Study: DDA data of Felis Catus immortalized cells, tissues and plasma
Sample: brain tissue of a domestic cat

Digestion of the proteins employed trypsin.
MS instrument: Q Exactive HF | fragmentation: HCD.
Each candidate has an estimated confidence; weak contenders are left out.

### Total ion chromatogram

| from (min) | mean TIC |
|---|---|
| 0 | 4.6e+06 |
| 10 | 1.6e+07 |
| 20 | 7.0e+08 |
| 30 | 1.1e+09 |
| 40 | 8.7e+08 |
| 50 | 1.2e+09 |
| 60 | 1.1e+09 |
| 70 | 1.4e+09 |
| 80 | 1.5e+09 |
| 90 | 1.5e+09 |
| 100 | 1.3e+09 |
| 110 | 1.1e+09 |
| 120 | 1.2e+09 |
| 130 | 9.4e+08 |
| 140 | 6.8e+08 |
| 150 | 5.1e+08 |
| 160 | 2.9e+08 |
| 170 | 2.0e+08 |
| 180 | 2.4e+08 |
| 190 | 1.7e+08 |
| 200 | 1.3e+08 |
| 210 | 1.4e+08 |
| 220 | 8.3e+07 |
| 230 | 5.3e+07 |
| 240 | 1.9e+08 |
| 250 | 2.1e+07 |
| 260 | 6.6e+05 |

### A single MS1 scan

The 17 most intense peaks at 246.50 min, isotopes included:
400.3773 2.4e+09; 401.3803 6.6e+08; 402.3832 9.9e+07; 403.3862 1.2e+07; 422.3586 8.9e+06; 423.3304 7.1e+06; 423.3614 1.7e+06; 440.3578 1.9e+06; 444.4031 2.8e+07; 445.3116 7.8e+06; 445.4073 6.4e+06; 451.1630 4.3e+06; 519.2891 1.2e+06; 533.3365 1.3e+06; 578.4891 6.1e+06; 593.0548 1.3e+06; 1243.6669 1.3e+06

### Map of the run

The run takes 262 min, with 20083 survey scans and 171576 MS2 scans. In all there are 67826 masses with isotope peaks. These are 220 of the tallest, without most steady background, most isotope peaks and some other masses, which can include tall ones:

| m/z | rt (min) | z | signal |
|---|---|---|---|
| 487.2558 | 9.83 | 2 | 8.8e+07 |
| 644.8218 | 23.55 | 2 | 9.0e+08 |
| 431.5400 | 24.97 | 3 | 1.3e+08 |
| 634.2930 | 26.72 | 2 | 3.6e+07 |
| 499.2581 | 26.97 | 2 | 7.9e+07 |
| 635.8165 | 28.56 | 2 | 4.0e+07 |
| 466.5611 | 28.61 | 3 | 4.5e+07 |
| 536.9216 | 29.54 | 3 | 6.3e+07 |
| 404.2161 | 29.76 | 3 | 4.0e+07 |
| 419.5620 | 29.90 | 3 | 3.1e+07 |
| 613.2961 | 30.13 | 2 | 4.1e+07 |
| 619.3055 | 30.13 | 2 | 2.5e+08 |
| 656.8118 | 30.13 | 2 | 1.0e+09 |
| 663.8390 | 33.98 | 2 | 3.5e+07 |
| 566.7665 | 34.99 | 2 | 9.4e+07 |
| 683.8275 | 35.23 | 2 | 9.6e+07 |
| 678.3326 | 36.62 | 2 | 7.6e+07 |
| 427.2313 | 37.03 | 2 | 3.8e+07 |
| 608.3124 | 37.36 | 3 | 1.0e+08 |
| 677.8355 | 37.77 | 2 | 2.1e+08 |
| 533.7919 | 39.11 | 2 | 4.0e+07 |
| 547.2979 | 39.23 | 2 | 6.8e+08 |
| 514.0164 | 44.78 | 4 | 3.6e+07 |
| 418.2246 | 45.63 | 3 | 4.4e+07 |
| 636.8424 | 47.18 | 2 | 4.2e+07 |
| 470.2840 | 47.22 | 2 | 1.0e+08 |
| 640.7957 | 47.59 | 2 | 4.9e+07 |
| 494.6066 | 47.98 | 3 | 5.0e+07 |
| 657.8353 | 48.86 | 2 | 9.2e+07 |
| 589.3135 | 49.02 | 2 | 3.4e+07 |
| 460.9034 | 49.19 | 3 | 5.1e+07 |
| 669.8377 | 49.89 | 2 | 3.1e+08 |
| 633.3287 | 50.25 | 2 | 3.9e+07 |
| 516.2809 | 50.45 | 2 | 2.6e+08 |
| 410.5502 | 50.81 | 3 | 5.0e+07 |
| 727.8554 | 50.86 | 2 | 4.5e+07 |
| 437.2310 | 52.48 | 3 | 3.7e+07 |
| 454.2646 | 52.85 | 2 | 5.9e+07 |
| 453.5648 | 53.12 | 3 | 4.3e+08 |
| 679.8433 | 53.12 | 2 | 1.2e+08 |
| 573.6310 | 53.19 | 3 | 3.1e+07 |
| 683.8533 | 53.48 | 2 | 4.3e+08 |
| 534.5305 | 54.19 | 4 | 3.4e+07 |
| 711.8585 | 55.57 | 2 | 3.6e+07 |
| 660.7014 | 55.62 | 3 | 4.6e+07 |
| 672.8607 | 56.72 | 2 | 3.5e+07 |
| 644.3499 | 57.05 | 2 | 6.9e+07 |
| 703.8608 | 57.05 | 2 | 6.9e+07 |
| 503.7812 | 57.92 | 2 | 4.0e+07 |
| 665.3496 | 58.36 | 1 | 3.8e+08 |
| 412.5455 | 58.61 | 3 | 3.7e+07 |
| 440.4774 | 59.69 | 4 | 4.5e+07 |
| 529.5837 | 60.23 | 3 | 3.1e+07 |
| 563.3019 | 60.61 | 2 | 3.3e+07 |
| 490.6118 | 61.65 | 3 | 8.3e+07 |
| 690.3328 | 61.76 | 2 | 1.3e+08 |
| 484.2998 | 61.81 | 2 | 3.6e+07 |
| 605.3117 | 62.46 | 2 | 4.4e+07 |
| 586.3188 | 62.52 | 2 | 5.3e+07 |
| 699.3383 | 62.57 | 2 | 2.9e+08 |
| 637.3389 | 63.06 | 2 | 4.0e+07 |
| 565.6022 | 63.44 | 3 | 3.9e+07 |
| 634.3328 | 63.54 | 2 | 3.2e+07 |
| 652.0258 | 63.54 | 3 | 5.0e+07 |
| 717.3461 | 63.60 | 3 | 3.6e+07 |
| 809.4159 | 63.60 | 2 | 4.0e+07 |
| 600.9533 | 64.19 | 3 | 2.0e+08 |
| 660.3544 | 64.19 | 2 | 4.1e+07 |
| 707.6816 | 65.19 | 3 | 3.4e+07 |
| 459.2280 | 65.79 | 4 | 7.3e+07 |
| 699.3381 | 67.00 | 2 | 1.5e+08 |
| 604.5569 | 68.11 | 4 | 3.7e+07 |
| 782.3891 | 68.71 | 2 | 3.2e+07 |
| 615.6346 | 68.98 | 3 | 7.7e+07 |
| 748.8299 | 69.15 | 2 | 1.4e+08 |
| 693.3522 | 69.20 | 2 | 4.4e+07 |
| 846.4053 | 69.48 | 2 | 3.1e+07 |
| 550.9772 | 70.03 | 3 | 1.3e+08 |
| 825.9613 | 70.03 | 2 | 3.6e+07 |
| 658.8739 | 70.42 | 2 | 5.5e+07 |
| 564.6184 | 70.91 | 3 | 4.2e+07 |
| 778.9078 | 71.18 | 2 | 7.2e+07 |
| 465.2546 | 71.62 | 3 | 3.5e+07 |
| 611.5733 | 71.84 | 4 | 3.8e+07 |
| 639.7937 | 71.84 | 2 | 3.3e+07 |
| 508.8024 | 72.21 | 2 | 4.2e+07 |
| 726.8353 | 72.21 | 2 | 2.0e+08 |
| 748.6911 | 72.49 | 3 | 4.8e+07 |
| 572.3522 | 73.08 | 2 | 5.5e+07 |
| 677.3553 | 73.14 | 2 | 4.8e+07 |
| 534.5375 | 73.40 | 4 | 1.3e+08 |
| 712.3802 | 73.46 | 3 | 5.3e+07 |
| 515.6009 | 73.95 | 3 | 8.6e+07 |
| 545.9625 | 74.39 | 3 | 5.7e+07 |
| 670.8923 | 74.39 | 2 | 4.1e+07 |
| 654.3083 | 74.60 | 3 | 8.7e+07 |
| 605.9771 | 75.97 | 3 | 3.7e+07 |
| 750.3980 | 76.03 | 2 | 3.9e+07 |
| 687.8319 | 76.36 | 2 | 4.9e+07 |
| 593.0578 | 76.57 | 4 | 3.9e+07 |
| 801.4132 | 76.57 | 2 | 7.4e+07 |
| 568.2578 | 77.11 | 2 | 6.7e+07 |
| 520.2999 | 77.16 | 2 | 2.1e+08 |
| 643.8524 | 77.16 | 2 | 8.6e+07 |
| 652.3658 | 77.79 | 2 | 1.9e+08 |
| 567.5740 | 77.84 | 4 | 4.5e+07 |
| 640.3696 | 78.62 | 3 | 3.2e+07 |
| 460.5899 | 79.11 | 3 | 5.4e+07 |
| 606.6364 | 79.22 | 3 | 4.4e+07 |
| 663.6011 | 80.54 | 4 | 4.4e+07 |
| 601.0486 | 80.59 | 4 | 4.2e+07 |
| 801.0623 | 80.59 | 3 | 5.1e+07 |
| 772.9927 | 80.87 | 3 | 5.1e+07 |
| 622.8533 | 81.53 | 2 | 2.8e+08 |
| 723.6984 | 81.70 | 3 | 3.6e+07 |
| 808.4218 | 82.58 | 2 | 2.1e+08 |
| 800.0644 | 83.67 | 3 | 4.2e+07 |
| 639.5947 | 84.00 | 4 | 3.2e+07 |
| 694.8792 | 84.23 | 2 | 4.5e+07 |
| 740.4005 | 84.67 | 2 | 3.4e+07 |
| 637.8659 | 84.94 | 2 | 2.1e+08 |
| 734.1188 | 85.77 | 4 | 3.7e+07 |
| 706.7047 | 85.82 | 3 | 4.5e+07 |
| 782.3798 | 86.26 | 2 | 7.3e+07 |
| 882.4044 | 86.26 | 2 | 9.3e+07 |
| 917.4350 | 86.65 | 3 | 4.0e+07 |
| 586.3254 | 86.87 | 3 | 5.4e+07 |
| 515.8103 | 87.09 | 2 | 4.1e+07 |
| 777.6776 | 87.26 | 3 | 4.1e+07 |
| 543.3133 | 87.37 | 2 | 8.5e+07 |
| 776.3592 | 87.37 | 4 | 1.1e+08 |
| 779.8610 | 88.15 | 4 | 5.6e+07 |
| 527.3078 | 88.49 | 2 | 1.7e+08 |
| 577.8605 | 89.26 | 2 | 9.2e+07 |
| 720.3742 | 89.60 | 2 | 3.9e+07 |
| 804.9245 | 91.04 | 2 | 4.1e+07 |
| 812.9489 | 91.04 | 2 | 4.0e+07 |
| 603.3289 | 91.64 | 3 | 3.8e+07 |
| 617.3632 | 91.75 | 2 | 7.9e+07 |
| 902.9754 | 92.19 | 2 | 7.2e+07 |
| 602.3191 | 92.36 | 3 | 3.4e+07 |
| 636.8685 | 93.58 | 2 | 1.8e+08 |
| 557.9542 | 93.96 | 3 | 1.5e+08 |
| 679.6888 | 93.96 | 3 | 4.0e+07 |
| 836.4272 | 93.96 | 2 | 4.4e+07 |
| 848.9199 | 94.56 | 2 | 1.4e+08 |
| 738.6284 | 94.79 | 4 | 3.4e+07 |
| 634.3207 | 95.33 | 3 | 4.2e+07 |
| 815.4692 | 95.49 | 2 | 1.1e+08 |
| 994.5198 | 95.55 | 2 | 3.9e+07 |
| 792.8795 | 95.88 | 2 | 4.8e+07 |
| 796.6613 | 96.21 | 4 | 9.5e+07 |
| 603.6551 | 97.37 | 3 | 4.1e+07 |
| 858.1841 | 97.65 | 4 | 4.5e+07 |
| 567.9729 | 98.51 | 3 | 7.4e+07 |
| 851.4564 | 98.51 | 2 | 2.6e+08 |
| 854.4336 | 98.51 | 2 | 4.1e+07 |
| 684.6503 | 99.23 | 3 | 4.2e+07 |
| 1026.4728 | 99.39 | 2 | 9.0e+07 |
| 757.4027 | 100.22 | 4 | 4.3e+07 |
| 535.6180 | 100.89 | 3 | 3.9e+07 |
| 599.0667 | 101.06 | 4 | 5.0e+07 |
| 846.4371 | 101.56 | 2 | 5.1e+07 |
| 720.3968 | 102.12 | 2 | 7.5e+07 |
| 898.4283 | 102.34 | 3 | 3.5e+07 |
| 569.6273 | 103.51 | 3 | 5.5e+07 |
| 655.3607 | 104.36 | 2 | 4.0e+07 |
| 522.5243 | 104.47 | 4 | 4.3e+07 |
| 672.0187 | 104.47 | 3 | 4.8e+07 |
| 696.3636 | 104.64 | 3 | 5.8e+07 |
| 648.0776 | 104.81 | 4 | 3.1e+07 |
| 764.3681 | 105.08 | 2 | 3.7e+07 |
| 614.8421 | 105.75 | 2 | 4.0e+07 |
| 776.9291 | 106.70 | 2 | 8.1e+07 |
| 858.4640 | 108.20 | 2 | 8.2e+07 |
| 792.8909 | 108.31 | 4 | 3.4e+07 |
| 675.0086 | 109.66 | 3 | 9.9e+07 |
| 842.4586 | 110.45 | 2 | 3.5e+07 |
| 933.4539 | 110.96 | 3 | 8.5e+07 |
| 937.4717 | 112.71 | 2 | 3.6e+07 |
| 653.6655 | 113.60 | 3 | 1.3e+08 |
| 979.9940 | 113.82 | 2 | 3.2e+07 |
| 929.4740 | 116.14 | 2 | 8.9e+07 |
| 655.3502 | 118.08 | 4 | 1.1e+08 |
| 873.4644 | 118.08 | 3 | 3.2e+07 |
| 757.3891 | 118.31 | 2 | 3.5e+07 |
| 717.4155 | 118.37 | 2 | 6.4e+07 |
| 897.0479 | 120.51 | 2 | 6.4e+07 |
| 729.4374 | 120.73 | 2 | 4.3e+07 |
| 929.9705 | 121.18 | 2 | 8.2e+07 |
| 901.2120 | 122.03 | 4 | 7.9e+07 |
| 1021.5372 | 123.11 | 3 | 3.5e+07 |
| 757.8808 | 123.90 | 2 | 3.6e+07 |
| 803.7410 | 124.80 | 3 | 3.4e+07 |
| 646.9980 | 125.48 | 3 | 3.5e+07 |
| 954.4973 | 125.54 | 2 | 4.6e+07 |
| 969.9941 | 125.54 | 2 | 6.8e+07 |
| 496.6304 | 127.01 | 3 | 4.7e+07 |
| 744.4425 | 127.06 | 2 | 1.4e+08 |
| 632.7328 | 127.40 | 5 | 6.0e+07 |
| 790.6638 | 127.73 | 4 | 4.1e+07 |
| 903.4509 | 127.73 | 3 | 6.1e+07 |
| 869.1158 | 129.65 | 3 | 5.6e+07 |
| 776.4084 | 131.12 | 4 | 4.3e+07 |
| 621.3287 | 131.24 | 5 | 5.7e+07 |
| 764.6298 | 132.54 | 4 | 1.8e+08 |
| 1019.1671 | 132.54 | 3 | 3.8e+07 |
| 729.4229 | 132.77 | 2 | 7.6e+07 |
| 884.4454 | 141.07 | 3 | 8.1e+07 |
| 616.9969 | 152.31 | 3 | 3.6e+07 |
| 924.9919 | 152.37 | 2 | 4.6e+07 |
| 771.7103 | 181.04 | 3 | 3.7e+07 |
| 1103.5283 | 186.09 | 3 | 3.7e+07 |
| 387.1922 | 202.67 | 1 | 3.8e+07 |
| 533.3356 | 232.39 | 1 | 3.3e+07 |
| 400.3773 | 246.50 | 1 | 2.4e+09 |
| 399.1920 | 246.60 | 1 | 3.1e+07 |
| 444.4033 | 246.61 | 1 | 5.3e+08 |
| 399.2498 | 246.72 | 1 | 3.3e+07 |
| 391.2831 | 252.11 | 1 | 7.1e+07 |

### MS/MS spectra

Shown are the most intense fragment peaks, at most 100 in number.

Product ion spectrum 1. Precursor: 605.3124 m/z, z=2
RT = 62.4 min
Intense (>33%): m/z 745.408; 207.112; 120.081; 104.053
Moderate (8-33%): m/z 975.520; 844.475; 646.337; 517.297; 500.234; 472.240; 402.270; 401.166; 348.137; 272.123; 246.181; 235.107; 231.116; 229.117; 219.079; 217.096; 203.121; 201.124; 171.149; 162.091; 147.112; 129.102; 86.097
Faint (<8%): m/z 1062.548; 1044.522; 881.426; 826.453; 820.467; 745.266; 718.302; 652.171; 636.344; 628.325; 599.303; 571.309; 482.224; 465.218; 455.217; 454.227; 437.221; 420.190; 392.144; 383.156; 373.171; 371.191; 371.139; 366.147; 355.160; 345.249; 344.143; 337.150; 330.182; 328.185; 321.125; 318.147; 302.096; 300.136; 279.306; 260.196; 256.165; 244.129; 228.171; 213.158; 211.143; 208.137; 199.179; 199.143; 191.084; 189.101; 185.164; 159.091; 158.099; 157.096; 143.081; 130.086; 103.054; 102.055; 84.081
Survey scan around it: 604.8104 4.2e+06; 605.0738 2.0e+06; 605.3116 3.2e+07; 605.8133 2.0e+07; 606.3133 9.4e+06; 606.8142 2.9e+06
Identified fragments: 84.081 is imm(K-NH3), 102.055 is imm(E), 104.053 is imm(M), 120.081 is imm(F), 129.102 is y1-H2O, 130.086 is y1-NH3, 147.112 is y1, 157.096 is int GV, 171.149 is int VV-CO, 191.084 is int SM-CO, 199.143 is int VV, 201.124 is int VE-CO, 203.121 is int MV-CO, 207.112 is a2, 217.096 is b2-H2O, 219.079 is int SM, 228.171 is y2-H2O, 229.117 is int VE, 231.116 is int MV, 235.107 is b2, 246.181 is y2, 256.165 is int GVV, 272.123 is int DGV, 300.136 is int SMV-H2O, 302.096 is int EDG, 318.147 is int SMV, 328.185 is int VVE, 330.182 is int MVV, 344.143 is int VED, 345.249 is y3, 348.137 is b3-H2O, 366.147 is b3, 371.191 is int DGVV, 401.166 is int VEDG, 402.270 is y4, 437.221 is a4, 465.218 is b4, 517.297 is y5, 628.325 is y6-H2O, 646.337 is y6, 745.408 is y7, 844.475 is y8, 975.520 is y9, 1062.548 is y10
Peptide: FSMVVEDGVVK
Estimated confidence: very strong, 99%

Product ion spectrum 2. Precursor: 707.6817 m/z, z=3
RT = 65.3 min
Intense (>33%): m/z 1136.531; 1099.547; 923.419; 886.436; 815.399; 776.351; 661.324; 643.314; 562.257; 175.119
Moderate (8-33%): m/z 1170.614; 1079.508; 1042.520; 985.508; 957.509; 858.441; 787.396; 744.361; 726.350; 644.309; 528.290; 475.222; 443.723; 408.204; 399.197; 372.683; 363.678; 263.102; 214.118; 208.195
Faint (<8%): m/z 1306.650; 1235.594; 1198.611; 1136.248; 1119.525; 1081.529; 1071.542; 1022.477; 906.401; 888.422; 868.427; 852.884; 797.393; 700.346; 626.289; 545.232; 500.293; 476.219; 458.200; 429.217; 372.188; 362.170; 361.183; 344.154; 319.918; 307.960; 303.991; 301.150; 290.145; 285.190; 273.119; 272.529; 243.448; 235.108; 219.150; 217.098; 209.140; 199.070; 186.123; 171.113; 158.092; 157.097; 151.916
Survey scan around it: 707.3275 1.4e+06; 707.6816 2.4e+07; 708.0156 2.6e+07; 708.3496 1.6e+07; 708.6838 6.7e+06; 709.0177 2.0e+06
Identified fragments: 157.097 is int GV, 158.092 is b3++, 171.113 is int AV, 175.119 is y1, 214.118 is int GGV, 235.108 is int FD-CO, 263.102 is int FD, 273.119 is y2-NH3, 290.145 is y2, 301.150 is int VSN, 344.154 is y3-NH3, 361.183 is y3, 362.170 is int VFD, 363.678 is b8-H2O++, 372.188 is int VSNA, 372.683 is b8++, 399.197 is b9-H2O++, 408.204 is b9++, 429.217 is b5, 443.723 is b10++, 458.200 is y4-NH3, 475.222 is y4, 500.293 is a6, 528.290 is b6, 545.232 is y5-NH3, 562.257 is y5, 626.289 is b7-NH3, 643.314 is b7, 661.324 is y6, 726.350 is b8-H2O, 744.361 is b8, 776.351 is y7, 815.399 is b9, 858.441 is a10, 868.427 is b10-H2O, 886.436 is b10, 906.401 is y8-NH3, 923.419 is y8, 957.509 is a11, 985.508 is b11, 1022.477 is y9, 1042.520 is b12, 1079.508 is y10, 1081.529 is b13-H2O, 1099.547 is b13, 1136.531 is y11, 1170.614 is a14, 1198.611 is b14, 1235.594 is y12, 1306.650 is y13
Peptide: RGTGGVDTAAVGGVFDVSNADR
Estimated confidence: very strong, 99%

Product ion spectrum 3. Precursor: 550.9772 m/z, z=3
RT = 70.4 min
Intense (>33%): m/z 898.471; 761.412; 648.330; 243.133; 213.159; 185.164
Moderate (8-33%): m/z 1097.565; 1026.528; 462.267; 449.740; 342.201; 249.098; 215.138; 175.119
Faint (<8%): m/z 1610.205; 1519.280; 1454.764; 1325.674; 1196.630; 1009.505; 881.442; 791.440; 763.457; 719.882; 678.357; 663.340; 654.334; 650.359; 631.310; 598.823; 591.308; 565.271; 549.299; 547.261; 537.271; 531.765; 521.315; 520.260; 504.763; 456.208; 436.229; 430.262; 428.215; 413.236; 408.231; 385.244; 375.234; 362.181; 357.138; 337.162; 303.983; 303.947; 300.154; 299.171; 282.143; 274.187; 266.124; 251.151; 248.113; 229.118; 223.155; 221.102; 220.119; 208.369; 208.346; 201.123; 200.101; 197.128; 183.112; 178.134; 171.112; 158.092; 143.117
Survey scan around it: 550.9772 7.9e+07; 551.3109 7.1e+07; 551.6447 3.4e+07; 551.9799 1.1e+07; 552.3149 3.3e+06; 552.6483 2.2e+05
Identified fragments: 143.117 is int VA-CO, 158.092 is y1-NH3, 171.112 is int VA, 175.119 is y1, 183.112 is int TV-H2O, 185.164 is a2, 200.101 is int AQ, 201.123 is int TV, 213.159 is b2, 215.138 is int LE-CO, 223.155 is int HL-CO, 229.118 is int EV, 243.133 is int LE, 251.151 is int HL, 266.124 is int QH, 274.187 is y2, 282.143 is int EVA-H2O, 299.171 is int VAQ, 300.154 is int EVA, 337.162 is int AQH, 342.201 is int VLE, 375.234 is y3, 413.236 is int LEVA, 428.215 is int EVAQ, 436.229 is int VAQH, 449.740 is y8++, 462.267 is y4, 504.763 is y9-H2O++, 591.308 is y5, 598.823 is y11++, 631.310 is y6-NH3, 648.330 is y6, 654.334 is y12-H2O++, 663.340 is y12++, 719.882 is y13++, 761.412 is y7, 881.442 is y8-NH3, 898.471 is y8, 1009.505 is y9-NH3, 1026.528 is y9, 1097.565 is y10, 1196.630 is y11, 1325.674 is y12
Peptide: LVLEVAQHLGESTVR
Estimated confidence: very strong, 99%

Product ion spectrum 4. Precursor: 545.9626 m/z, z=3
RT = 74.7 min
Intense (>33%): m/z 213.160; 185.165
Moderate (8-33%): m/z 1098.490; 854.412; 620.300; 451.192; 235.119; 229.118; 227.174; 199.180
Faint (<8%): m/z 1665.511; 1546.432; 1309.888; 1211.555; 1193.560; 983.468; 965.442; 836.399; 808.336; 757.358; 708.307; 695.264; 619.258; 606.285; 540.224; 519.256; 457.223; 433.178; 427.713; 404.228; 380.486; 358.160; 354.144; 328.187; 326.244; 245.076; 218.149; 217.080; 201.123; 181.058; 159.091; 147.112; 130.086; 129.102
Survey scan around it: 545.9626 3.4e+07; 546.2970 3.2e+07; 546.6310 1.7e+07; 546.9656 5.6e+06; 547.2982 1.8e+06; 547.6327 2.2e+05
Identified fragments: 129.102 is y1-H2O, 130.086 is y1-NH3, 147.112 is y1, 159.091 is imm(W), 185.165 is a2, 199.180 is int LL-CO, 201.123 is y2-NH3, 213.160 is b2, 217.080 is int TD, 218.149 is y2, 227.174 is int LL, 229.118 is int ID, 235.119 is int PH, 245.076 is int DE, 326.244 is b3, 328.187 is int VID, 358.160 is int IDE, 404.228 is y3, 427.713 is y7++, 451.192 is int PHTD, 519.256 is y4, 606.285 is y10++, 620.300 is y5, 708.307 is int PHTDWA, 757.358 is y6, 836.399 is y7-H2O, 854.412 is y7, 965.442 is y8-H2O, 983.468 is y8, 1098.490 is y9, 1193.560 is y10-H2O, 1211.555 is y10
Peptide: VLLVIDEPHTDWAK
Estimated confidence: very strong, 99%

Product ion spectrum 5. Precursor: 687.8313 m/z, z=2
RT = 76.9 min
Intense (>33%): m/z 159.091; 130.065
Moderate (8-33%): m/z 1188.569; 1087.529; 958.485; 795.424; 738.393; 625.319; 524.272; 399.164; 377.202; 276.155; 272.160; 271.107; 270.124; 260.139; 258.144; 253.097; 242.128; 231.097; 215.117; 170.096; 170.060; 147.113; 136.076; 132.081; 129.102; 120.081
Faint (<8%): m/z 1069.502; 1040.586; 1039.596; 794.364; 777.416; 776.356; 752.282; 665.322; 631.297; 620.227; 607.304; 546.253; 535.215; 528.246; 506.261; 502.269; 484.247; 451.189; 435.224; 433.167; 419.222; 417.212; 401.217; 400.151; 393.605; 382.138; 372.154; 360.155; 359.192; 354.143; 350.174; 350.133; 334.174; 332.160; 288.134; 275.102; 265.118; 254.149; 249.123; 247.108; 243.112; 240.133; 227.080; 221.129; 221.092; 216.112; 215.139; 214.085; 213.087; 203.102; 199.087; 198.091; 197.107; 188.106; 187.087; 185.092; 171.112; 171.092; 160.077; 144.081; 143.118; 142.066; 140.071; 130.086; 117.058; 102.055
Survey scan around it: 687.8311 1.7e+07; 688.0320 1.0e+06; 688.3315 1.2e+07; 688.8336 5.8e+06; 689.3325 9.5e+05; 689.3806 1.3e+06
Identified fragments: 102.055 is imm(E), 120.081 is imm(F), 129.102 is y1-H2O, 130.086 is y1-NH3, 136.076 is imm(Y), 143.118 is int GL-CO, 147.113 is y1, 159.091 is imm(W), 171.112 is int GL, 203.102 is int TE-CO, 213.087 is int TE-H2O, 215.139 is int LT, 221.092 is int YG, 221.129 is int TF-CO, 231.097 is int TE, 249.123 is int TF, 254.149 is int GLT-H2O, 258.144 is y2-H2O, 260.139 is a2, 270.124 is b2-H2O, 272.160 is int GLT, 276.155 is y2, 288.134 is b2, 332.160 is int TFT-H2O, 334.174 is int YGL, 350.133 is int EYG, 350.174 is int TFT, 359.192 is y3-H2O, 377.202 is y3, 399.164 is b3-H2O, 435.224 is int YGLT, 506.261 is y4-H2O, 524.272 is y4, 607.304 is y5-H2O, 625.319 is y5, 777.416 is y7-H2O, 795.424 is y7, 958.485 is y8, 1087.529 is y9, 1188.569 is y10
Peptide: WTEYGLTFTEK
Estimated confidence: very strong, 99%

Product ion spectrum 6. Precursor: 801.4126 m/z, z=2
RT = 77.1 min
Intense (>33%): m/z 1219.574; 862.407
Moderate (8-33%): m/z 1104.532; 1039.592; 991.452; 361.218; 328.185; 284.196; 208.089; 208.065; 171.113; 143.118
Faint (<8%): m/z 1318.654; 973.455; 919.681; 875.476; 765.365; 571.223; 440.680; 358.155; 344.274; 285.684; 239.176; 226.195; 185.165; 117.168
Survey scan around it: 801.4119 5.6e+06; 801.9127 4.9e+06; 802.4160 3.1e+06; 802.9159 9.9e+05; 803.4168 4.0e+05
Identified fragments: 143.118 is a2, 171.113 is b2, 284.196 is b3, 328.185 is int LVD, 361.218 is y3, 765.365 is y7, 862.407 is y8, 991.452 is y9, 1104.532 is y10, 1219.574 is y11
Peptide: AVLVDLEPGTMDSVR
Estimated confidence: very strong, 99%

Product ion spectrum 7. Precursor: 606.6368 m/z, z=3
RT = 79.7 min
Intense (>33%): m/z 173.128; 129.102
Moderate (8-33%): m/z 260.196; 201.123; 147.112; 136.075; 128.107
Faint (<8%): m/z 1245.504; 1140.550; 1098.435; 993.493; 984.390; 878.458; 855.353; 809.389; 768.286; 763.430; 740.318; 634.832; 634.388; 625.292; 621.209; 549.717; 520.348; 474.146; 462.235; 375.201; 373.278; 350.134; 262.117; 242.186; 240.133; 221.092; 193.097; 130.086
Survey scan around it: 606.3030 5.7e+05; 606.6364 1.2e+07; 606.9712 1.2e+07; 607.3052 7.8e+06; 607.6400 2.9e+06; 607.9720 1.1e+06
Identified fragments: 129.102 is y1-H2O, 130.086 is y1-NH3, 136.075 is imm(Y), 147.112 is y1, 173.128 is a2, 193.097 is int YG-CO, 201.123 is b2, 221.092 is int YG, 242.186 is y2-H2O, 260.196 is y2, 262.117 is int NF, 350.134 is int YGE, 373.278 is y3, 375.201 is int NFI, 462.235 is int GEKF, 474.146 is int DDEN, 520.348 is y4, 634.388 is y5, 634.832 is y10++, 763.430 is y6, 809.389 is y13++, 878.458 is y7, 993.493 is y8, 1140.550 is y9
Peptide: SIYGEKFDDENFILK
Estimated confidence: very strong, 99%

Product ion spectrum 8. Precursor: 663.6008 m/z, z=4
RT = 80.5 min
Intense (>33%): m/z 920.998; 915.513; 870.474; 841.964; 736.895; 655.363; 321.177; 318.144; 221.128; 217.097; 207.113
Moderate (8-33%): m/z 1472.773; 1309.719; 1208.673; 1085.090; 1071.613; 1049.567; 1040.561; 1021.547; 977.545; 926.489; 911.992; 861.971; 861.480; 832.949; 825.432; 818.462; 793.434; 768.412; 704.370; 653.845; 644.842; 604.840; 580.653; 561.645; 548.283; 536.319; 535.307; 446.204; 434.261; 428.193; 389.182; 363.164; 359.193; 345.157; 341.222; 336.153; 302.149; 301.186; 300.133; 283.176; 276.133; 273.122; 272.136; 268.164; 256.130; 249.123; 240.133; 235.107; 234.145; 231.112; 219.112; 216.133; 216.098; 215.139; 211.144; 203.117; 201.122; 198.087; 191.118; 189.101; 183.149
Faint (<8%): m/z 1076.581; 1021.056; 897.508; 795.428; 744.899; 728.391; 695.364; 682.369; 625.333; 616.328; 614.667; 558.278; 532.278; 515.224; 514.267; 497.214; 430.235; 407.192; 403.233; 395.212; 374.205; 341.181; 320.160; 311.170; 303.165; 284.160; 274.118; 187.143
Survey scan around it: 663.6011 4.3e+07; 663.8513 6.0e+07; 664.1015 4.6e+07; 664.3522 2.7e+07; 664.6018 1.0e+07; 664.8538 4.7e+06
Identified fragments: 183.149 is int PL-CO, 187.143 is int IT-CO, 191.118 is int FA-CO, 198.087 is int AGS-H2O, 201.122 is int SI, 207.113 is a2, 211.144 is int PL, 215.139 is int IT, 216.098 is int AGS, 216.133 is y2-H2O, 217.097 is b2-H2O, 219.112 is int FA, 221.128 is int TF-CO, 231.112 is int TF-H2O, 234.145 is y2, 235.107 is b2, 249.123 is int TF, 256.130 is int TGP, 268.164 is int GPL, 276.133 is int FAG, 284.160 is int PSV, 302.149 is int TFA-H2O, 303.165 is y3-H2O, 318.144 is b3-H2O, 320.160 is int TFA, 321.177 is y3, 336.153 is b3, 359.193 is int GSIT, 363.164 is int FAGS, 374.205 is int PLY, 395.212 is int THR, 407.192 is int STFA, 434.261 is y4, 535.307 is y5, 558.278 is int YTHR, 561.645 is y15+++, 580.653 is y16+++, 604.840 is y11++, 655.363 is y12++, 736.895 is y13++, 768.412 is int PLYTHR, 793.434 is y14++, 818.462 is y8, 841.964 is y15++, 870.474 is y16++, 897.508 is y9-H2O, 911.992 is y17-H2O++, 915.513 is y9, 920.998 is y17++, 977.545 is y18++, 1021.056 is y19++, 1040.561 is y20-H2O++, 1049.567 is y20++, 1071.613 is y10, 1076.581 is y21-NH3++, 1085.090 is y21++, 1208.673 is y11, 1309.719 is y12, 1472.773 is y13
Peptide: FSTFAGSITGPLYTHRPPSVTISSK
Estimated confidence: very strong, 99%

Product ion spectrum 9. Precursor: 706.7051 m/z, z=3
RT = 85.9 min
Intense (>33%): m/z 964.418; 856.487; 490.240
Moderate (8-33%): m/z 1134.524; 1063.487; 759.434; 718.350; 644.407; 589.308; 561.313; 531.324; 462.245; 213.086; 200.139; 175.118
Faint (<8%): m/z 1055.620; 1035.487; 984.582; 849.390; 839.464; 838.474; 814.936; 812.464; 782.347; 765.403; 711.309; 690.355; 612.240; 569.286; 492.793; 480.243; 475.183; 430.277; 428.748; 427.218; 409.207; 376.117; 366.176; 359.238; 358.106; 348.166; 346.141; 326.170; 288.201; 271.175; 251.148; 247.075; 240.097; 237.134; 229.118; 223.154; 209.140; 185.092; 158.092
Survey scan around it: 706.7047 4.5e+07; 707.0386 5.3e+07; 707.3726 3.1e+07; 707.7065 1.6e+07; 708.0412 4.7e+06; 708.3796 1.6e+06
Identified fragments: 158.092 is y1-NH3, 175.118 is y1, 185.092 is int PD-CO, 200.139 is int AK, 209.140 is int HV-CO, 213.086 is int PD, 223.154 is int IH-CO, 229.118 is int VE, 237.134 is int HV, 240.097 is b2, 247.075 is int MD, 251.148 is int IH, 271.175 is y2-NH3, 288.201 is y2, 326.170 is int PDL, 346.141 is int MDV, 348.166 is int HVE-H2O, 358.106 is int EMD-H2O, 359.238 is y3, 366.176 is int HVE, 376.117 is int EMD, 427.218 is int PDLT, 428.748 is y8++, 430.277 is y4, 462.245 is a4, 475.183 is int VEMD, 490.240 is b4, 492.793 is y9++, 531.324 is y5, 561.313 is a5, 589.308 is b5, 644.407 is y6, 690.355 is a6, 718.350 is b6, 759.434 is y7, 765.403 is y14++, 814.936 is y15++, 838.474 is y8-H2O, 839.464 is y8-NH3, 849.390 is b7, 856.487 is y8, 964.418 is b8, 984.582 is y9, 1035.487 is a9, 1055.620 is y10, 1063.487 is b9, 1134.524 is b10
Peptide: [-17.0265]-QQIHVEMDVAKPDLTAALR
Estimated confidence: very strong, 99%

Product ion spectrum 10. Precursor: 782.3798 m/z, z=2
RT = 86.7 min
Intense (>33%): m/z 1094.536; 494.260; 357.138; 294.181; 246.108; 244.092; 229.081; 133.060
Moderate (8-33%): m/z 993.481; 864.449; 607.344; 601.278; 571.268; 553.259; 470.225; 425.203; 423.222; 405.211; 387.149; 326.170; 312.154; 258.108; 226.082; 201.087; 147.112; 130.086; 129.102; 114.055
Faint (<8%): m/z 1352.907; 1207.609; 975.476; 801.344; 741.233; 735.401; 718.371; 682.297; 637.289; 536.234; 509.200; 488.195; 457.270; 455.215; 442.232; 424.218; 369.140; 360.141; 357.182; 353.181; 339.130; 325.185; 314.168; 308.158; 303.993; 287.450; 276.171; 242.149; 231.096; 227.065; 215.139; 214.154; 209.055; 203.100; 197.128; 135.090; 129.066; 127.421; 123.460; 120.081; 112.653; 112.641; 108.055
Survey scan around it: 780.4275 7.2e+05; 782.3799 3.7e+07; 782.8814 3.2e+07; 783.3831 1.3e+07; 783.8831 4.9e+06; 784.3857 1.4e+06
Identified fragments: 114.055 is b1, 120.081 is imm(F), 129.102 is y1-H2O, 130.086 is y1-NH3, 147.112 is y1, 197.128 is int LT-H2O, 201.087 is a2, 203.100 is int TE-CO, 214.154 is int QL-CO, 215.139 is int LT, 229.081 is b2, 231.096 is int TE, 242.149 is int QL, 244.092 is int DQ, 258.108 is int EQ, 276.171 is y2-H2O, 294.181 is y2, 314.168 is int IAE, 339.130 is b3-H2O, 357.138 is b3, 360.141 is int TEE, 369.140 is int EEQ-H2O, 387.149 is int EEQ, 405.211 is y3-H2O, 423.222 is y3, 424.218 is y7-NH3++, 442.232 is a4, 470.225 is b4, 488.195 is int TEEQ, 494.260 is y4, 553.259 is b5-H2O, 571.268 is b5, 607.344 is y5, 682.297 is b6-H2O, 718.371 is y6-NH3, 735.401 is y6, 864.449 is y7, 975.476 is y8-H2O, 993.481 is y8, 1094.536 is y9, 1207.609 is y10
Peptide: [+42.0106]-ADQLTEEQIAEFK
Estimated confidence: very strong, 99%

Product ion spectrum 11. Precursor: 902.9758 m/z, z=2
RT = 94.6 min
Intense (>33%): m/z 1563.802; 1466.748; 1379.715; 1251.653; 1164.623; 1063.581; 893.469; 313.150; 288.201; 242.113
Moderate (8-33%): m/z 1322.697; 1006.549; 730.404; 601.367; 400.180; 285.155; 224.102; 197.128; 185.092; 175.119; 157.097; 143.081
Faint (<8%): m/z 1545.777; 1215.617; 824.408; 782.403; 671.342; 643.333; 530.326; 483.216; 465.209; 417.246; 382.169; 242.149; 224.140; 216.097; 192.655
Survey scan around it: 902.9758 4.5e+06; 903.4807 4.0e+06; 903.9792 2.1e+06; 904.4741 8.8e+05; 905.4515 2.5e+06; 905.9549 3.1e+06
Identified fragments: 143.081 is b2, 157.097 is int PS-CO, 175.119 is y1, 185.092 is int PS, 197.128 is int VP, 216.097 is int SGA, 224.102 is int PSG-H2O, 224.140 is b3-H2O, 242.113 is int PSG, 242.149 is b3, 288.201 is y2, 313.150 is int PSGA, 400.180 is int PSGAS, 417.246 is y3, 530.326 is y4, 601.367 is y5, 730.404 is y6, 782.403 is y15++, 893.469 is y7, 1006.549 is y8, 1063.581 is y9, 1164.623 is y10, 1251.653 is y11, 1322.697 is y12, 1379.715 is y13, 1466.748 is y14, 1545.777 is y15-H2O, 1563.802 is y15
Peptide: AAVPSGASTGIYEALELR
Estimated confidence: very strong, 99%

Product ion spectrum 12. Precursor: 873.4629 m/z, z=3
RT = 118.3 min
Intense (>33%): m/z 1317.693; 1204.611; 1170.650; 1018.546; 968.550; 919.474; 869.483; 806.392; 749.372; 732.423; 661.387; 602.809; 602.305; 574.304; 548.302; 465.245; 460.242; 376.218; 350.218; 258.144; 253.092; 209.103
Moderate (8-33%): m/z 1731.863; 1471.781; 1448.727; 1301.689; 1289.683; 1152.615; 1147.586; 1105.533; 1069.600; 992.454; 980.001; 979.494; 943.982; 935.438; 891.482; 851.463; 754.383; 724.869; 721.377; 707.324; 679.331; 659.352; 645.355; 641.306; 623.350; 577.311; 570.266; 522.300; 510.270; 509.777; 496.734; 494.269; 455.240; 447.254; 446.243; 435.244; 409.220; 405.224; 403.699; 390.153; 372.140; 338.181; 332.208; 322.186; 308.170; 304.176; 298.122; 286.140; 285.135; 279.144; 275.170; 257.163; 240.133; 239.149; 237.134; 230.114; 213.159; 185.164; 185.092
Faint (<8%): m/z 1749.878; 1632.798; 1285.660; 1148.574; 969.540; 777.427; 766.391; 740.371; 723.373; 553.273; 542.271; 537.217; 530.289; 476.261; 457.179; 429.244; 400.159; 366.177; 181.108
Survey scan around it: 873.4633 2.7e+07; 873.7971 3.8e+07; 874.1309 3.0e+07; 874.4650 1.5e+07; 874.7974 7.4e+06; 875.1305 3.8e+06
Identified fragments: 181.108 is int HA-CO, 185.164 is a2, 209.103 is int HA, 213.159 is b2, 230.114 is int TQ, 237.134 is int VH, 253.092 is int HD, 257.163 is y2-H2O, 258.144 is y2-NH3, 275.170 is y2, 285.135 is int HF, 286.140 is int VEG, 308.170 is int VHA, 322.186 is int HAI, 332.208 is b3-H2O, 338.181 is int TVH, 350.218 is b3, 366.177 is int IHD, 376.218 is y3, 390.153 is int HDH, 400.159 is int DHF, 403.699 is b7++, 409.220 is int TVHA, 429.244 is y4-H2O, 435.244 is y8++, 447.254 is y4, 455.240 is int HFGI, 457.179 is int DHFG, 460.242 is b8++, 465.245 is b4, 476.261 is y9-NH3++, 509.777 is b9++, 530.289 is y5-H2O, 537.217 is int HDHF, 548.302 is y5, 574.304 is b10++, 577.311 is y11-NH3++, 602.305 is b5, 602.809 is b11++, 659.352 is b12++, 661.387 is y6, 721.377 is a6, 724.869 is b13++, 732.423 is y7, 749.372 is b6, 766.391 is b14-H2O++, 806.392 is b7, 851.463 is y8-H2O, 869.483 is y8, 891.482 is a8, 919.474 is b8, 943.982 is b17++, 968.550 is y9, 979.494 is b18++, 980.001 is b18++ M+1, 1018.546 is b9, 1069.600 is y10, 1147.586 is b10, 1170.650 is y11, 1204.611 is b11, 1301.689 is y12, 1317.693 is b12, 1448.727 is b13, 1471.781 is y14, 1632.798 is b15-H2O, 1749.878 is b16
Peptide: VIHDHFGIVEGLMTTVHAITATQK
Estimated confidence: very strong, 99%

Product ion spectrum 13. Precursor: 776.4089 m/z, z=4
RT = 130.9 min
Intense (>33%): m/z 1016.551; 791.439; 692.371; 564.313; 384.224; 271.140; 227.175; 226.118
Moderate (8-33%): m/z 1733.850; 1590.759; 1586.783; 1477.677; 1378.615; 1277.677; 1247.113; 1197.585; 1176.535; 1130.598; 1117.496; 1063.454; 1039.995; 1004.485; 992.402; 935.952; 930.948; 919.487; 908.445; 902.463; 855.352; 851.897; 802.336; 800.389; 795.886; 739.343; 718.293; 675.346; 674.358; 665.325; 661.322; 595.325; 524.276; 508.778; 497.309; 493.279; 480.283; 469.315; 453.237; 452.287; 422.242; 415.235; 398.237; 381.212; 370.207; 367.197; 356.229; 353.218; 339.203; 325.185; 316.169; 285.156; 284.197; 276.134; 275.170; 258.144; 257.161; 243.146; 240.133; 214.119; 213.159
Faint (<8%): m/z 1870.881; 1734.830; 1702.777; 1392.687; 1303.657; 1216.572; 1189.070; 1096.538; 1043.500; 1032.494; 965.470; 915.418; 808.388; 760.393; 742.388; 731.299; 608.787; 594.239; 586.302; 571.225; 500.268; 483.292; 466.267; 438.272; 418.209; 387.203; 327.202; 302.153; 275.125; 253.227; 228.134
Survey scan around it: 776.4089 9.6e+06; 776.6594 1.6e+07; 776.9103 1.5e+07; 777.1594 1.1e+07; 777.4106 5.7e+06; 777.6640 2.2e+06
Identified fragments: 227.175 is b2, 257.161 is y2-H2O, 258.144 is y2-NH3, 271.140 is int GNV, 275.170 is y2, 284.197 is b3, 285.156 is int LGN, 302.153 is int VCV, 316.169 is int LVC, 325.185 is int PQV, 327.202 is int NVL, 370.207 is int VQAA, 381.212 is b4-NH3, 384.224 is int LGNV, 387.203 is int CVLA, 398.237 is b4, 415.235 is int VLVC, 418.209 is int QAAF, 422.242 is y3, 469.315 is a5, 480.283 is b5-NH3, 493.279 is y4, 497.309 is b5, 500.268 is y9-NH3++, 508.778 is y9++, 564.313 is y5, 675.346 is y6-NH3, 692.371 is y6, 791.439 is y7, 902.463 is y24+++, 919.487 is y8, 935.952 is y16++, 1004.485 is y17++, 1016.551 is y9, 1039.995 is y18++, 1096.538 is y19++, 1130.598 is y10, 1189.070 is y21-NH3++, 1197.585 is y21++, 1247.113 is y22++, 1277.677 is y11, 1303.657 is y23++, 1392.687 is y12, 1586.783 is y14, 1733.850 is y15, 1870.881 is y16
Peptide: LLGNVLVCVLAHHFGHDFNPQVQAAFQK
Estimated confidence: very strong, 99%

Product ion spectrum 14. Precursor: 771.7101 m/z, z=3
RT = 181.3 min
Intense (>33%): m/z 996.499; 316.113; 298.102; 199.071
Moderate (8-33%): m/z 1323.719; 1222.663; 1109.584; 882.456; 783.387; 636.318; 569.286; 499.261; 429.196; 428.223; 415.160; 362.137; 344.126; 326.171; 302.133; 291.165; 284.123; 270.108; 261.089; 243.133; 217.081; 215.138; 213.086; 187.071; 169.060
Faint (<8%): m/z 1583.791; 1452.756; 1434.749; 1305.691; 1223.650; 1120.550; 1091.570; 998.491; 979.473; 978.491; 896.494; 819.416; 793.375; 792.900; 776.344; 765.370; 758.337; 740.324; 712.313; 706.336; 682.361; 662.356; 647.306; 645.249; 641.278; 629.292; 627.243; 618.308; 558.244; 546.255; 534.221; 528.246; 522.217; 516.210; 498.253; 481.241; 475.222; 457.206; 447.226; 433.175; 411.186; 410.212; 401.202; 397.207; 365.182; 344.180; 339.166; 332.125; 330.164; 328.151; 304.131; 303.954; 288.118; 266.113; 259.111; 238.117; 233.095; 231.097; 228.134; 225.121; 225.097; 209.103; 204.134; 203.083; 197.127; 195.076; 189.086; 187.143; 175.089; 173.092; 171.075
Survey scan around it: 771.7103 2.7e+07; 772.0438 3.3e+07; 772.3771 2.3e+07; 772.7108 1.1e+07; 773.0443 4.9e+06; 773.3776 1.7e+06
Identified fragments: 169.060 is b2-H2O, 173.092 is int TA, 175.089 is int AM-CO, 187.071 is b2, 187.143 is int TL-CO, 189.086 is int SE-CO, 197.127 is int TL-H2O, 199.071 is int SE-H2O, 203.083 is int AM, 204.134 is y2, 209.103 is int HA, 213.086 is int ET-H2O, 215.138 is int TL, 217.081 is int SE, 225.097 is int HS, 225.121 is int EL-H2O, 228.134 is int IN, 231.097 is int ET, 233.095 is int ME-CO, 243.133 is int EL, 261.089 is int ME, 284.123 is int ETA-H2O, 288.118 is a3, 291.165 is y3, 298.102 is b3-H2O, 302.133 is int ETA, 304.131 is int TAM, 316.113 is b3, 326.171 is int LET-H2O, 330.164 is int SEL, 332.125 is int AME, 344.126 is int MET-H2O, 344.180 is int LET, 362.137 is int MET, 401.202 is a4, 410.212 is y4-H2O, 411.186 is b4-H2O, 428.223 is y4, 429.196 is b4, 433.175 is int ETAM, 475.222 is int METL, 499.261 is y5, 558.244 is b5, 618.308 is y6-H2O, 636.318 is y6, 641.278 is b6-H2O, 662.356 is y12++, 712.313 is b7-H2O, 765.370 is y7-H2O, 783.387 is y7, 882.456 is y8, 978.491 is y9-H2O, 979.473 is y9-NH3, 996.499 is y9, 1091.570 is y10-H2O, 1109.584 is y10, 1222.663 is y11, 1305.691 is y12-H2O, 1323.719 is y12, 1434.749 is y13-H2O, 1452.756 is y13, 1583.791 is y14
Peptide: [+42.0106]-GSELETAMETLINVFHAHSGK
Estimated confidence: very strong, 99%

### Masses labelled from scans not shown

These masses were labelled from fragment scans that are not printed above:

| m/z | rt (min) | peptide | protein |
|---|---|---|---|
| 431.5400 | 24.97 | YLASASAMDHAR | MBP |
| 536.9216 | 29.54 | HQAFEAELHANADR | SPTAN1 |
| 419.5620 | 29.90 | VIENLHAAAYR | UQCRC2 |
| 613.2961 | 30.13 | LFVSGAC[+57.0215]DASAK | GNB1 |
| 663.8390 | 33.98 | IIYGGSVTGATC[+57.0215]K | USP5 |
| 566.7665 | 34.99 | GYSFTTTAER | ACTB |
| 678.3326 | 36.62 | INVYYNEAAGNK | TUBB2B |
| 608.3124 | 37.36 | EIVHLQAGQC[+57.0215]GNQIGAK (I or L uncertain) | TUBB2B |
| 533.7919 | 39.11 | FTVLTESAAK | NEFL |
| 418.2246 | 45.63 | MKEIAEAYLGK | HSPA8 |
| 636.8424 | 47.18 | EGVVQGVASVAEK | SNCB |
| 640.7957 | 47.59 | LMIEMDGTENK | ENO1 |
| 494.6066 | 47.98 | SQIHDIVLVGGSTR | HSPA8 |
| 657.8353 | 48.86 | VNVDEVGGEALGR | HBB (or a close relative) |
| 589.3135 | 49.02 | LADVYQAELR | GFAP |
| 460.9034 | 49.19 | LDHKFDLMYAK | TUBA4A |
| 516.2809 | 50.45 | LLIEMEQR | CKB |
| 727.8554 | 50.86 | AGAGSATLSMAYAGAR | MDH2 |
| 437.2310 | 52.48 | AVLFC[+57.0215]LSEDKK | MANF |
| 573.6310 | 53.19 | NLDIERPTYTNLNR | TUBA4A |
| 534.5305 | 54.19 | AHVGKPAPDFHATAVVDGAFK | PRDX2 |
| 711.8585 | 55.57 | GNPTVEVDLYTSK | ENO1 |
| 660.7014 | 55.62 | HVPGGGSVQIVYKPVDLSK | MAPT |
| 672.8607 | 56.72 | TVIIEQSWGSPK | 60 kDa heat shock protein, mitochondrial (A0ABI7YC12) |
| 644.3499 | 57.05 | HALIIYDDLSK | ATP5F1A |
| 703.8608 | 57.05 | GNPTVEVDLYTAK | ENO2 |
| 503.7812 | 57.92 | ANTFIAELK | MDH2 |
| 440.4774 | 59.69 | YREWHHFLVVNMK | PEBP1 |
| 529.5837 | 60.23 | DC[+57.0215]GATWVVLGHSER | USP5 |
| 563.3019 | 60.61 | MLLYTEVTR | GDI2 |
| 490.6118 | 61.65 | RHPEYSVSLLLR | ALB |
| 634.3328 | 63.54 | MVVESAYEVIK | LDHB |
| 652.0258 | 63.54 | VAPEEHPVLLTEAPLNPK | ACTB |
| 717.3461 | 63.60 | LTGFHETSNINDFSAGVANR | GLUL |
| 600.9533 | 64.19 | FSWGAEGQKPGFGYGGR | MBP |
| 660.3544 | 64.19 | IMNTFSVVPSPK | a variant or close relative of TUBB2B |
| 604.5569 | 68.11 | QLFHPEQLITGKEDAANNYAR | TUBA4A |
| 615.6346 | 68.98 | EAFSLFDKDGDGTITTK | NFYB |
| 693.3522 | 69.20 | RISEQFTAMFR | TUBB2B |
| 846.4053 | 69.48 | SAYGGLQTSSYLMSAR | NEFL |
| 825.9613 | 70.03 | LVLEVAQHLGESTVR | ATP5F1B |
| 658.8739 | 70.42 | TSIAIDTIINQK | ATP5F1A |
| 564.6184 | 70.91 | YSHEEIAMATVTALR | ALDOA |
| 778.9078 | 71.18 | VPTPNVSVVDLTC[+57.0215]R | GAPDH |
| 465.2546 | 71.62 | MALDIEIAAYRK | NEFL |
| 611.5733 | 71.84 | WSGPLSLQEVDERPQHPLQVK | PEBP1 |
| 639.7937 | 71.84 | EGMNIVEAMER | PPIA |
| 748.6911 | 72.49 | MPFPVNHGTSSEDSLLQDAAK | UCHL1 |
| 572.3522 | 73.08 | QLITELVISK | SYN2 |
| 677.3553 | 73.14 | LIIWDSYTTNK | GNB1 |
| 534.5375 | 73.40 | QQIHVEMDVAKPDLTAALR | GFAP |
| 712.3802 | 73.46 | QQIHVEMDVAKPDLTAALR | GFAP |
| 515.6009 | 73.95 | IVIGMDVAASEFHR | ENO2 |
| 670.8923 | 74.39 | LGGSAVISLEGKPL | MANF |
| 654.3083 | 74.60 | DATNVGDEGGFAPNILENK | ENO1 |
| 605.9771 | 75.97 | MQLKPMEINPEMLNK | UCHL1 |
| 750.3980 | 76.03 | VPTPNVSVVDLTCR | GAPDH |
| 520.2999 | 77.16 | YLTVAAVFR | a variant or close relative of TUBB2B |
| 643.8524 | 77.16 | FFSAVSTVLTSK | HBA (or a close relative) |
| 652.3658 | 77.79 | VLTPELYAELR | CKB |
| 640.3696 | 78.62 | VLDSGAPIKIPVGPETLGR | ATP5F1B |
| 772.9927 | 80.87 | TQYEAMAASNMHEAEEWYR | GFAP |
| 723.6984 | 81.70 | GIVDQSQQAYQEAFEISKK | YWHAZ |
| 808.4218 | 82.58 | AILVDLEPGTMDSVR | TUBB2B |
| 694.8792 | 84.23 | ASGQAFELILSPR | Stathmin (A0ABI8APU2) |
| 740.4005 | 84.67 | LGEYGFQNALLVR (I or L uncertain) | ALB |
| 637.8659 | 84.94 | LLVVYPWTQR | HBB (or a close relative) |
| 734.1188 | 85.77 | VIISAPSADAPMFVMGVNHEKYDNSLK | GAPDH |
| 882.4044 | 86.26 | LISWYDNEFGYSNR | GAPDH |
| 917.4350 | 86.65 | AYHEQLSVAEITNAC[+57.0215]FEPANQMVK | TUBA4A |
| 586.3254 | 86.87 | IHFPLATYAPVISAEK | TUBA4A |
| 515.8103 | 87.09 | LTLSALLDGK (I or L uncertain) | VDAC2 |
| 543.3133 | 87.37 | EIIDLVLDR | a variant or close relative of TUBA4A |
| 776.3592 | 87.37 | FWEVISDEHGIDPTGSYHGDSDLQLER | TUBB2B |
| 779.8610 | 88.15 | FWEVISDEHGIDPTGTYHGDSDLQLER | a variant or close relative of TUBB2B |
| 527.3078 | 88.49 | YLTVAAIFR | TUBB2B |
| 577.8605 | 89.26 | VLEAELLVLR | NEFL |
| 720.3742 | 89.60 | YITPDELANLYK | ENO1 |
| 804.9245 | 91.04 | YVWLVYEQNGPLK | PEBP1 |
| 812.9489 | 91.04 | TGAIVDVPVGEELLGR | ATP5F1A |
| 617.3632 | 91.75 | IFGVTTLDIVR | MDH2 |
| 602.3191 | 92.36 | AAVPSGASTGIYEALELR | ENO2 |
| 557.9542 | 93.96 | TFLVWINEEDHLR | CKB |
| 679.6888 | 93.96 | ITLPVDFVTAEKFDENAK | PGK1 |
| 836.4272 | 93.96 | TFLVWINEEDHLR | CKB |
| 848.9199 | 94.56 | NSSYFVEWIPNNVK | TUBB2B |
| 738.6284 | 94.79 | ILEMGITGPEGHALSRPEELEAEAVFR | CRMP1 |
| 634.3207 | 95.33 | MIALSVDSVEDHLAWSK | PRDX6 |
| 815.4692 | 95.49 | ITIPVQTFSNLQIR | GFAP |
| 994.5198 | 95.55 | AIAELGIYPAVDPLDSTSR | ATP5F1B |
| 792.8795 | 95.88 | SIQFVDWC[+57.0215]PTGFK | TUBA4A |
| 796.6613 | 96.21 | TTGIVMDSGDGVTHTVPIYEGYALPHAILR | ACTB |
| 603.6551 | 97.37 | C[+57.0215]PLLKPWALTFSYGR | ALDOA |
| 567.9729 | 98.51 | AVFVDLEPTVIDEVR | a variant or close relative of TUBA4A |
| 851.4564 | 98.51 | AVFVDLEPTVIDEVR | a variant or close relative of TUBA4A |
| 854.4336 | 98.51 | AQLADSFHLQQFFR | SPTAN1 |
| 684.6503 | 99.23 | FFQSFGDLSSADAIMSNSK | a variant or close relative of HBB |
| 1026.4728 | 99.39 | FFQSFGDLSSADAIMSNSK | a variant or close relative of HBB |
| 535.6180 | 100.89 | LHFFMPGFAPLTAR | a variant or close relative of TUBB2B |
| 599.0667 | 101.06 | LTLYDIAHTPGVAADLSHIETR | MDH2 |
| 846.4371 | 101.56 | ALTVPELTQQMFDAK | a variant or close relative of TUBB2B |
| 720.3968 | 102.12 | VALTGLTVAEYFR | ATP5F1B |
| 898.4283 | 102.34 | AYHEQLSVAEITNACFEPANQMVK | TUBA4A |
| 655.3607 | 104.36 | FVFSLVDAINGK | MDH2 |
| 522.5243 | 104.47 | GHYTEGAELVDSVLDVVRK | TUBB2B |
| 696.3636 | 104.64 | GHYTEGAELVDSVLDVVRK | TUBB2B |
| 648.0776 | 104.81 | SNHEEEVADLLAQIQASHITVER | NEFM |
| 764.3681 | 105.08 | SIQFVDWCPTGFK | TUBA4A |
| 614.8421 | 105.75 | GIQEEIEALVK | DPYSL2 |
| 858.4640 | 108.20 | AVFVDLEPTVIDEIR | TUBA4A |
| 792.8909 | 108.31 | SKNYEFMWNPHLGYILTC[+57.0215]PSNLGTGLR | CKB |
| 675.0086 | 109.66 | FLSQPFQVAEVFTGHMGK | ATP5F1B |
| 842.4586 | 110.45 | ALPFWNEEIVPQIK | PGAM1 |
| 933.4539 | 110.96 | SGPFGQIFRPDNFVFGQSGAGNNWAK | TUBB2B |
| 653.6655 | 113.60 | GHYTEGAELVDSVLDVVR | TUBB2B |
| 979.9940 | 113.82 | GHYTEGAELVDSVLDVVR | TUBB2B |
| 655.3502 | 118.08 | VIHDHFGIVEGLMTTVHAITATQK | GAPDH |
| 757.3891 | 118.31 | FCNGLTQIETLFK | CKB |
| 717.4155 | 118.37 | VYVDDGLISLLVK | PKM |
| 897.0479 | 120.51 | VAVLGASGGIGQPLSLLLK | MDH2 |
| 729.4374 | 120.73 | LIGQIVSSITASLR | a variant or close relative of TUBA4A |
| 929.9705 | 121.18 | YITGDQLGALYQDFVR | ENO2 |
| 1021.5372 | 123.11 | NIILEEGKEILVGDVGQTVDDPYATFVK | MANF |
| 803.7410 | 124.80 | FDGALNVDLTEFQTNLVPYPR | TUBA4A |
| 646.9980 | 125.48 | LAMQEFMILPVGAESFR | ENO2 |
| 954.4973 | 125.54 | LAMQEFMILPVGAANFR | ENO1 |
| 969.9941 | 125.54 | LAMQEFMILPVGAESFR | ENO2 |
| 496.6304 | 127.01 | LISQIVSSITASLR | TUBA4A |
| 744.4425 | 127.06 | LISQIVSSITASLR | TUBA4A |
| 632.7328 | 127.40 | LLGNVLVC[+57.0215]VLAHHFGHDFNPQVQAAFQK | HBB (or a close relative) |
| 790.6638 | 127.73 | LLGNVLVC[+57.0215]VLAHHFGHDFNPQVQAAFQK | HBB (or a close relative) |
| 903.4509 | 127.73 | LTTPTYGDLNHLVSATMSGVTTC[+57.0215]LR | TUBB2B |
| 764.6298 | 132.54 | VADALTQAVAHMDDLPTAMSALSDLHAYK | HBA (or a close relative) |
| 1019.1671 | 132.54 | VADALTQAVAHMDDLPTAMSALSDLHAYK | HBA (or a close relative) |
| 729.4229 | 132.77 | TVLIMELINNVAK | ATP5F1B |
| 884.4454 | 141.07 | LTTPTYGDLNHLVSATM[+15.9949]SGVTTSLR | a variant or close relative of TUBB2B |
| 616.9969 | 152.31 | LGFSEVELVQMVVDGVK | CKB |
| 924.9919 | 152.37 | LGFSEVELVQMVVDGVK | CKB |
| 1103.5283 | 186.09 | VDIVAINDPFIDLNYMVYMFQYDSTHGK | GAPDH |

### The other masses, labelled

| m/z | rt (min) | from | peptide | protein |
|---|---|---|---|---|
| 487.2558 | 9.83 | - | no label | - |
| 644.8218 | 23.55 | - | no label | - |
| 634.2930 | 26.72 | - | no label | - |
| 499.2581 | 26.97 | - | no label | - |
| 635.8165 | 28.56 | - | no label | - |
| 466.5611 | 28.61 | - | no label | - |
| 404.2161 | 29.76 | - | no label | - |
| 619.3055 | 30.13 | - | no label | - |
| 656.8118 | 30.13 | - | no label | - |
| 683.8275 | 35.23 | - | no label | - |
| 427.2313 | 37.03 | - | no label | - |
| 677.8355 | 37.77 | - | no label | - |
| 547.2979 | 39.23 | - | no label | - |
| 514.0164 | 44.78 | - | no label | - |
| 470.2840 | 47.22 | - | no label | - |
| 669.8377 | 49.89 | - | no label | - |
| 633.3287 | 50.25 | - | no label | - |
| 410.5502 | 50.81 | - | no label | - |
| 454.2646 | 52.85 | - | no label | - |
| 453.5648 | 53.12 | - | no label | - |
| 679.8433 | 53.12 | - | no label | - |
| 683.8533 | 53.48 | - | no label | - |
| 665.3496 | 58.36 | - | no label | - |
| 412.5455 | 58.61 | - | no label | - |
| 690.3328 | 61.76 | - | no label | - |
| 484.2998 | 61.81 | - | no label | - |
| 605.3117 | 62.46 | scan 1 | FSMVVEDGVVK | Peroxiredoxin-5 (A0ABI7YRC6) |
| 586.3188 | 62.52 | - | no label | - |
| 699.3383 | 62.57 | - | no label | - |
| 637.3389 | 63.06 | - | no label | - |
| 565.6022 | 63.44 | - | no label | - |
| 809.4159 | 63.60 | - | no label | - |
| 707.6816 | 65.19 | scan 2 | RGTGGVDTAAVGGVFDVSNADR | CKB |
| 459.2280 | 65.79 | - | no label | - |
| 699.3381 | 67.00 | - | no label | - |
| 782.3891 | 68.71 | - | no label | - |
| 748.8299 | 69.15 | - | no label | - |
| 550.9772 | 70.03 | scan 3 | LVLEVAQHLGESTVR | ATP5F1B |
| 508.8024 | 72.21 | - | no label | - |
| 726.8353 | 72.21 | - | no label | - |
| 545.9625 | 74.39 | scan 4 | VLLVIDEPHTDWAK | SYN1 |
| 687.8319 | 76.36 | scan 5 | WTEYGLTFTEK | VDAC2 |
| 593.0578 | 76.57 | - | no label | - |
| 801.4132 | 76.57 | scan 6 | AVLVDLEPGTMDSVR | a variant or close relative of TUBB2B |
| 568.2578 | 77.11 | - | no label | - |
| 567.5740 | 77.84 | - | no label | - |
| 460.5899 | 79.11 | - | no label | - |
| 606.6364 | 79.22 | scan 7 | SIYGEKFDDENFILK | PPIA |
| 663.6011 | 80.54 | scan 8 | FSTFAGSITGPLYTHRPPSVTISSK | NEFM |
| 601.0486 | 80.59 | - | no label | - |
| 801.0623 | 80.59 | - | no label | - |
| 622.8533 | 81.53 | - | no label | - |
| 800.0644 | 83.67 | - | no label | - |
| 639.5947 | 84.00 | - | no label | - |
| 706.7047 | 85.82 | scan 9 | [-17.0265]-QQIHVEMDVAKPDLTAALR | GFAP |
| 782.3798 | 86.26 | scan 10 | [+42.0106]-ADQLTEEQIAEFK | NFYB |
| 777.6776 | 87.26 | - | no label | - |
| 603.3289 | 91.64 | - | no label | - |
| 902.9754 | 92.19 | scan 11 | AAVPSGASTGIYEALELR | ENO2 |
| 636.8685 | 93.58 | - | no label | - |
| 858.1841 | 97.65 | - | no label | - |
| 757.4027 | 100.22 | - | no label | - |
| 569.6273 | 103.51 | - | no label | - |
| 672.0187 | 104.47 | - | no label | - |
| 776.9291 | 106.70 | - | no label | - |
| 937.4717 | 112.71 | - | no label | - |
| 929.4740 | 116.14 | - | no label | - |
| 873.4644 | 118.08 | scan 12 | VIHDHFGIVEGLMTTVHAITATQK | GAPDH |
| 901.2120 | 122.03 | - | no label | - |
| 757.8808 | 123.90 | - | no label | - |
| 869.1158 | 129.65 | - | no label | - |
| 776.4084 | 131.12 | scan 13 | LLGNVLVCVLAHHFGHDFNPQVQAAFQK | HBB (or a close relative) |
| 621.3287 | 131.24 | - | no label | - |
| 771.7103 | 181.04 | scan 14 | [+42.0106]-GSELETAMETLINVFHAHSGK | S100A1 |
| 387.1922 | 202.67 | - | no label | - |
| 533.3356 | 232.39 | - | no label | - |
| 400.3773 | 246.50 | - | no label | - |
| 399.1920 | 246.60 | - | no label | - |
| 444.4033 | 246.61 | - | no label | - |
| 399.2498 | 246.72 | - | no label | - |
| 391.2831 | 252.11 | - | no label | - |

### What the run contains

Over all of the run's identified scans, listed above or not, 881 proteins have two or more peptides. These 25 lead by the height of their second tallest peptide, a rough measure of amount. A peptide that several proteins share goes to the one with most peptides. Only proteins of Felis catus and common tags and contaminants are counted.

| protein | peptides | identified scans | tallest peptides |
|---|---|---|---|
| Tubulin beta chain (TUBB2B, M3WL14) | 51 | 250 | 2.9e+08 2.1e+08 2.1e+08 |
| Creatine kinase B-type (CKB, A0ABI7XBY7) | 16 | 238 | 2.6e+08 1.9e+08 1.5e+08 |
| Tubulin alpha chain (TUBA4A, A0ABI8A487) | 38 | 340 | 2.6e+08 1.4e+08 8.5e+07 |
| Myelin basic protein (MBP, A0ABI7VTS4) | 7 | 25 | 2.0e+08 1.3e+08 4.8e+07 |
| Glyceraldehyde-3-phosphate dehydrogenase (GAPDH, Q9N2D5) | 20 | 132 | 1.5e+08 1.2e+08 1.1e+08 |
| Dihydropyrimidinase-related protein 2 (DPYSL2, A0ABI7XY36) | 32 | 202 | 1.8e+08 1.1e+08 5.7e+07 |
| Glial fibrillary acidic protein (GFAP, A0ABI7WV05) | 34 | 193 | 1.3e+08 1.1e+08 5.1e+07 |
| ATP synthase subunit beta (ATP5F1B, A0ABI7XJT4) | 26 | 104 | 1.3e+08 9.9e+07 7.6e+07 |
| Actin, cytoplasmic 1 (ACTB, A0ABI7WIJ4) | 23 | 79 | 9.5e+07 9.4e+07 7.1e+07 |
| Hemoglobin subunit beta-A/B (HBB, P07412) | 15 | 52 | 2.1e+08 9.3e+07 9.2e+07 |
| Hemoglobin subunit alpha (HBA, P07405) | 8 | 33 | 1.8e+08 8.9e+07 8.6e+07 |
| phosphopyruvate hydratase (ENO2, A0ABI7YLD6) | 22 | 293 | 8.6e+07 8.2e+07 7.2e+07 |
| EF-hand domain-containing protein (NFYB, A0ABI7X5G1) | 8 | 27 | 7.7e+07 7.3e+07 2.9e+07 |
| Neurofilament light polypeptide (NEFL, A0ABI7YWN3) | 31 | 144 | 9.2e+07 7.0e+07 4.0e+07 |
| ATP synthase subunit alpha (ATP5F1A, A0ABI7YD11) | 19 | 154 | 7.5e+07 6.9e+07 5.5e+07 |
| Malate dehydrogenase, mitochondrial (MDH2, K0J107) | 17 | 42 | 7.9e+07 6.4e+07 5.0e+07 |
| phosphopyruvate hydratase (ENO1, A0ABI8AHC4) | 22 | 171 | 8.7e+07 4.9e+07 4.6e+07 |
| Heat shock protein family A (Hsp70) member 8 (HSPA8, A0ABI7YYV4) | 29 | 70 | 5.0e+07 4.4e+07 3.1e+07 |
| Fructose-bisphosphate aldolase (ALDOA, A0ABI7ZTN8) | 13 | 31 | 7.2e+07 4.2e+07 4.1e+07 |
| Spectrin alpha, non-erythrocytic 1 (SPTAN1, A0ABI8AFI9) | 106 | 215 | 6.3e+07 4.1e+07 3.0e+07 |
| Non-selective voltage-gated ion channel VDAC1 (VDAC2, A0ABI8A0Q6) | 14 | 60 | 4.9e+07 4.1e+07 3.4e+07 |
| G protein subunit beta 1 (GNB1, A0ABI8AFA2) | 11 | 43 | 4.8e+07 4.1e+07 2.8e+07 |
| Phosphatidylethanolamine-binding protein 1 (PEBP1, A0ABI7Z938) | 13 | 20 | 4.5e+07 4.1e+07 3.8e+07 |
| ADF-H domain-containing protein (MANF, A0ABI7ZQ15) | 12 | 54 | 4.1e+07 3.7e+07 3.5e+07 |
| Ubiquitin carboxyl-terminal hydrolase (UCHL1, A0ABI7ZPN9) | 13 | 39 | 4.8e+07 3.7e+07 2.2e+07 |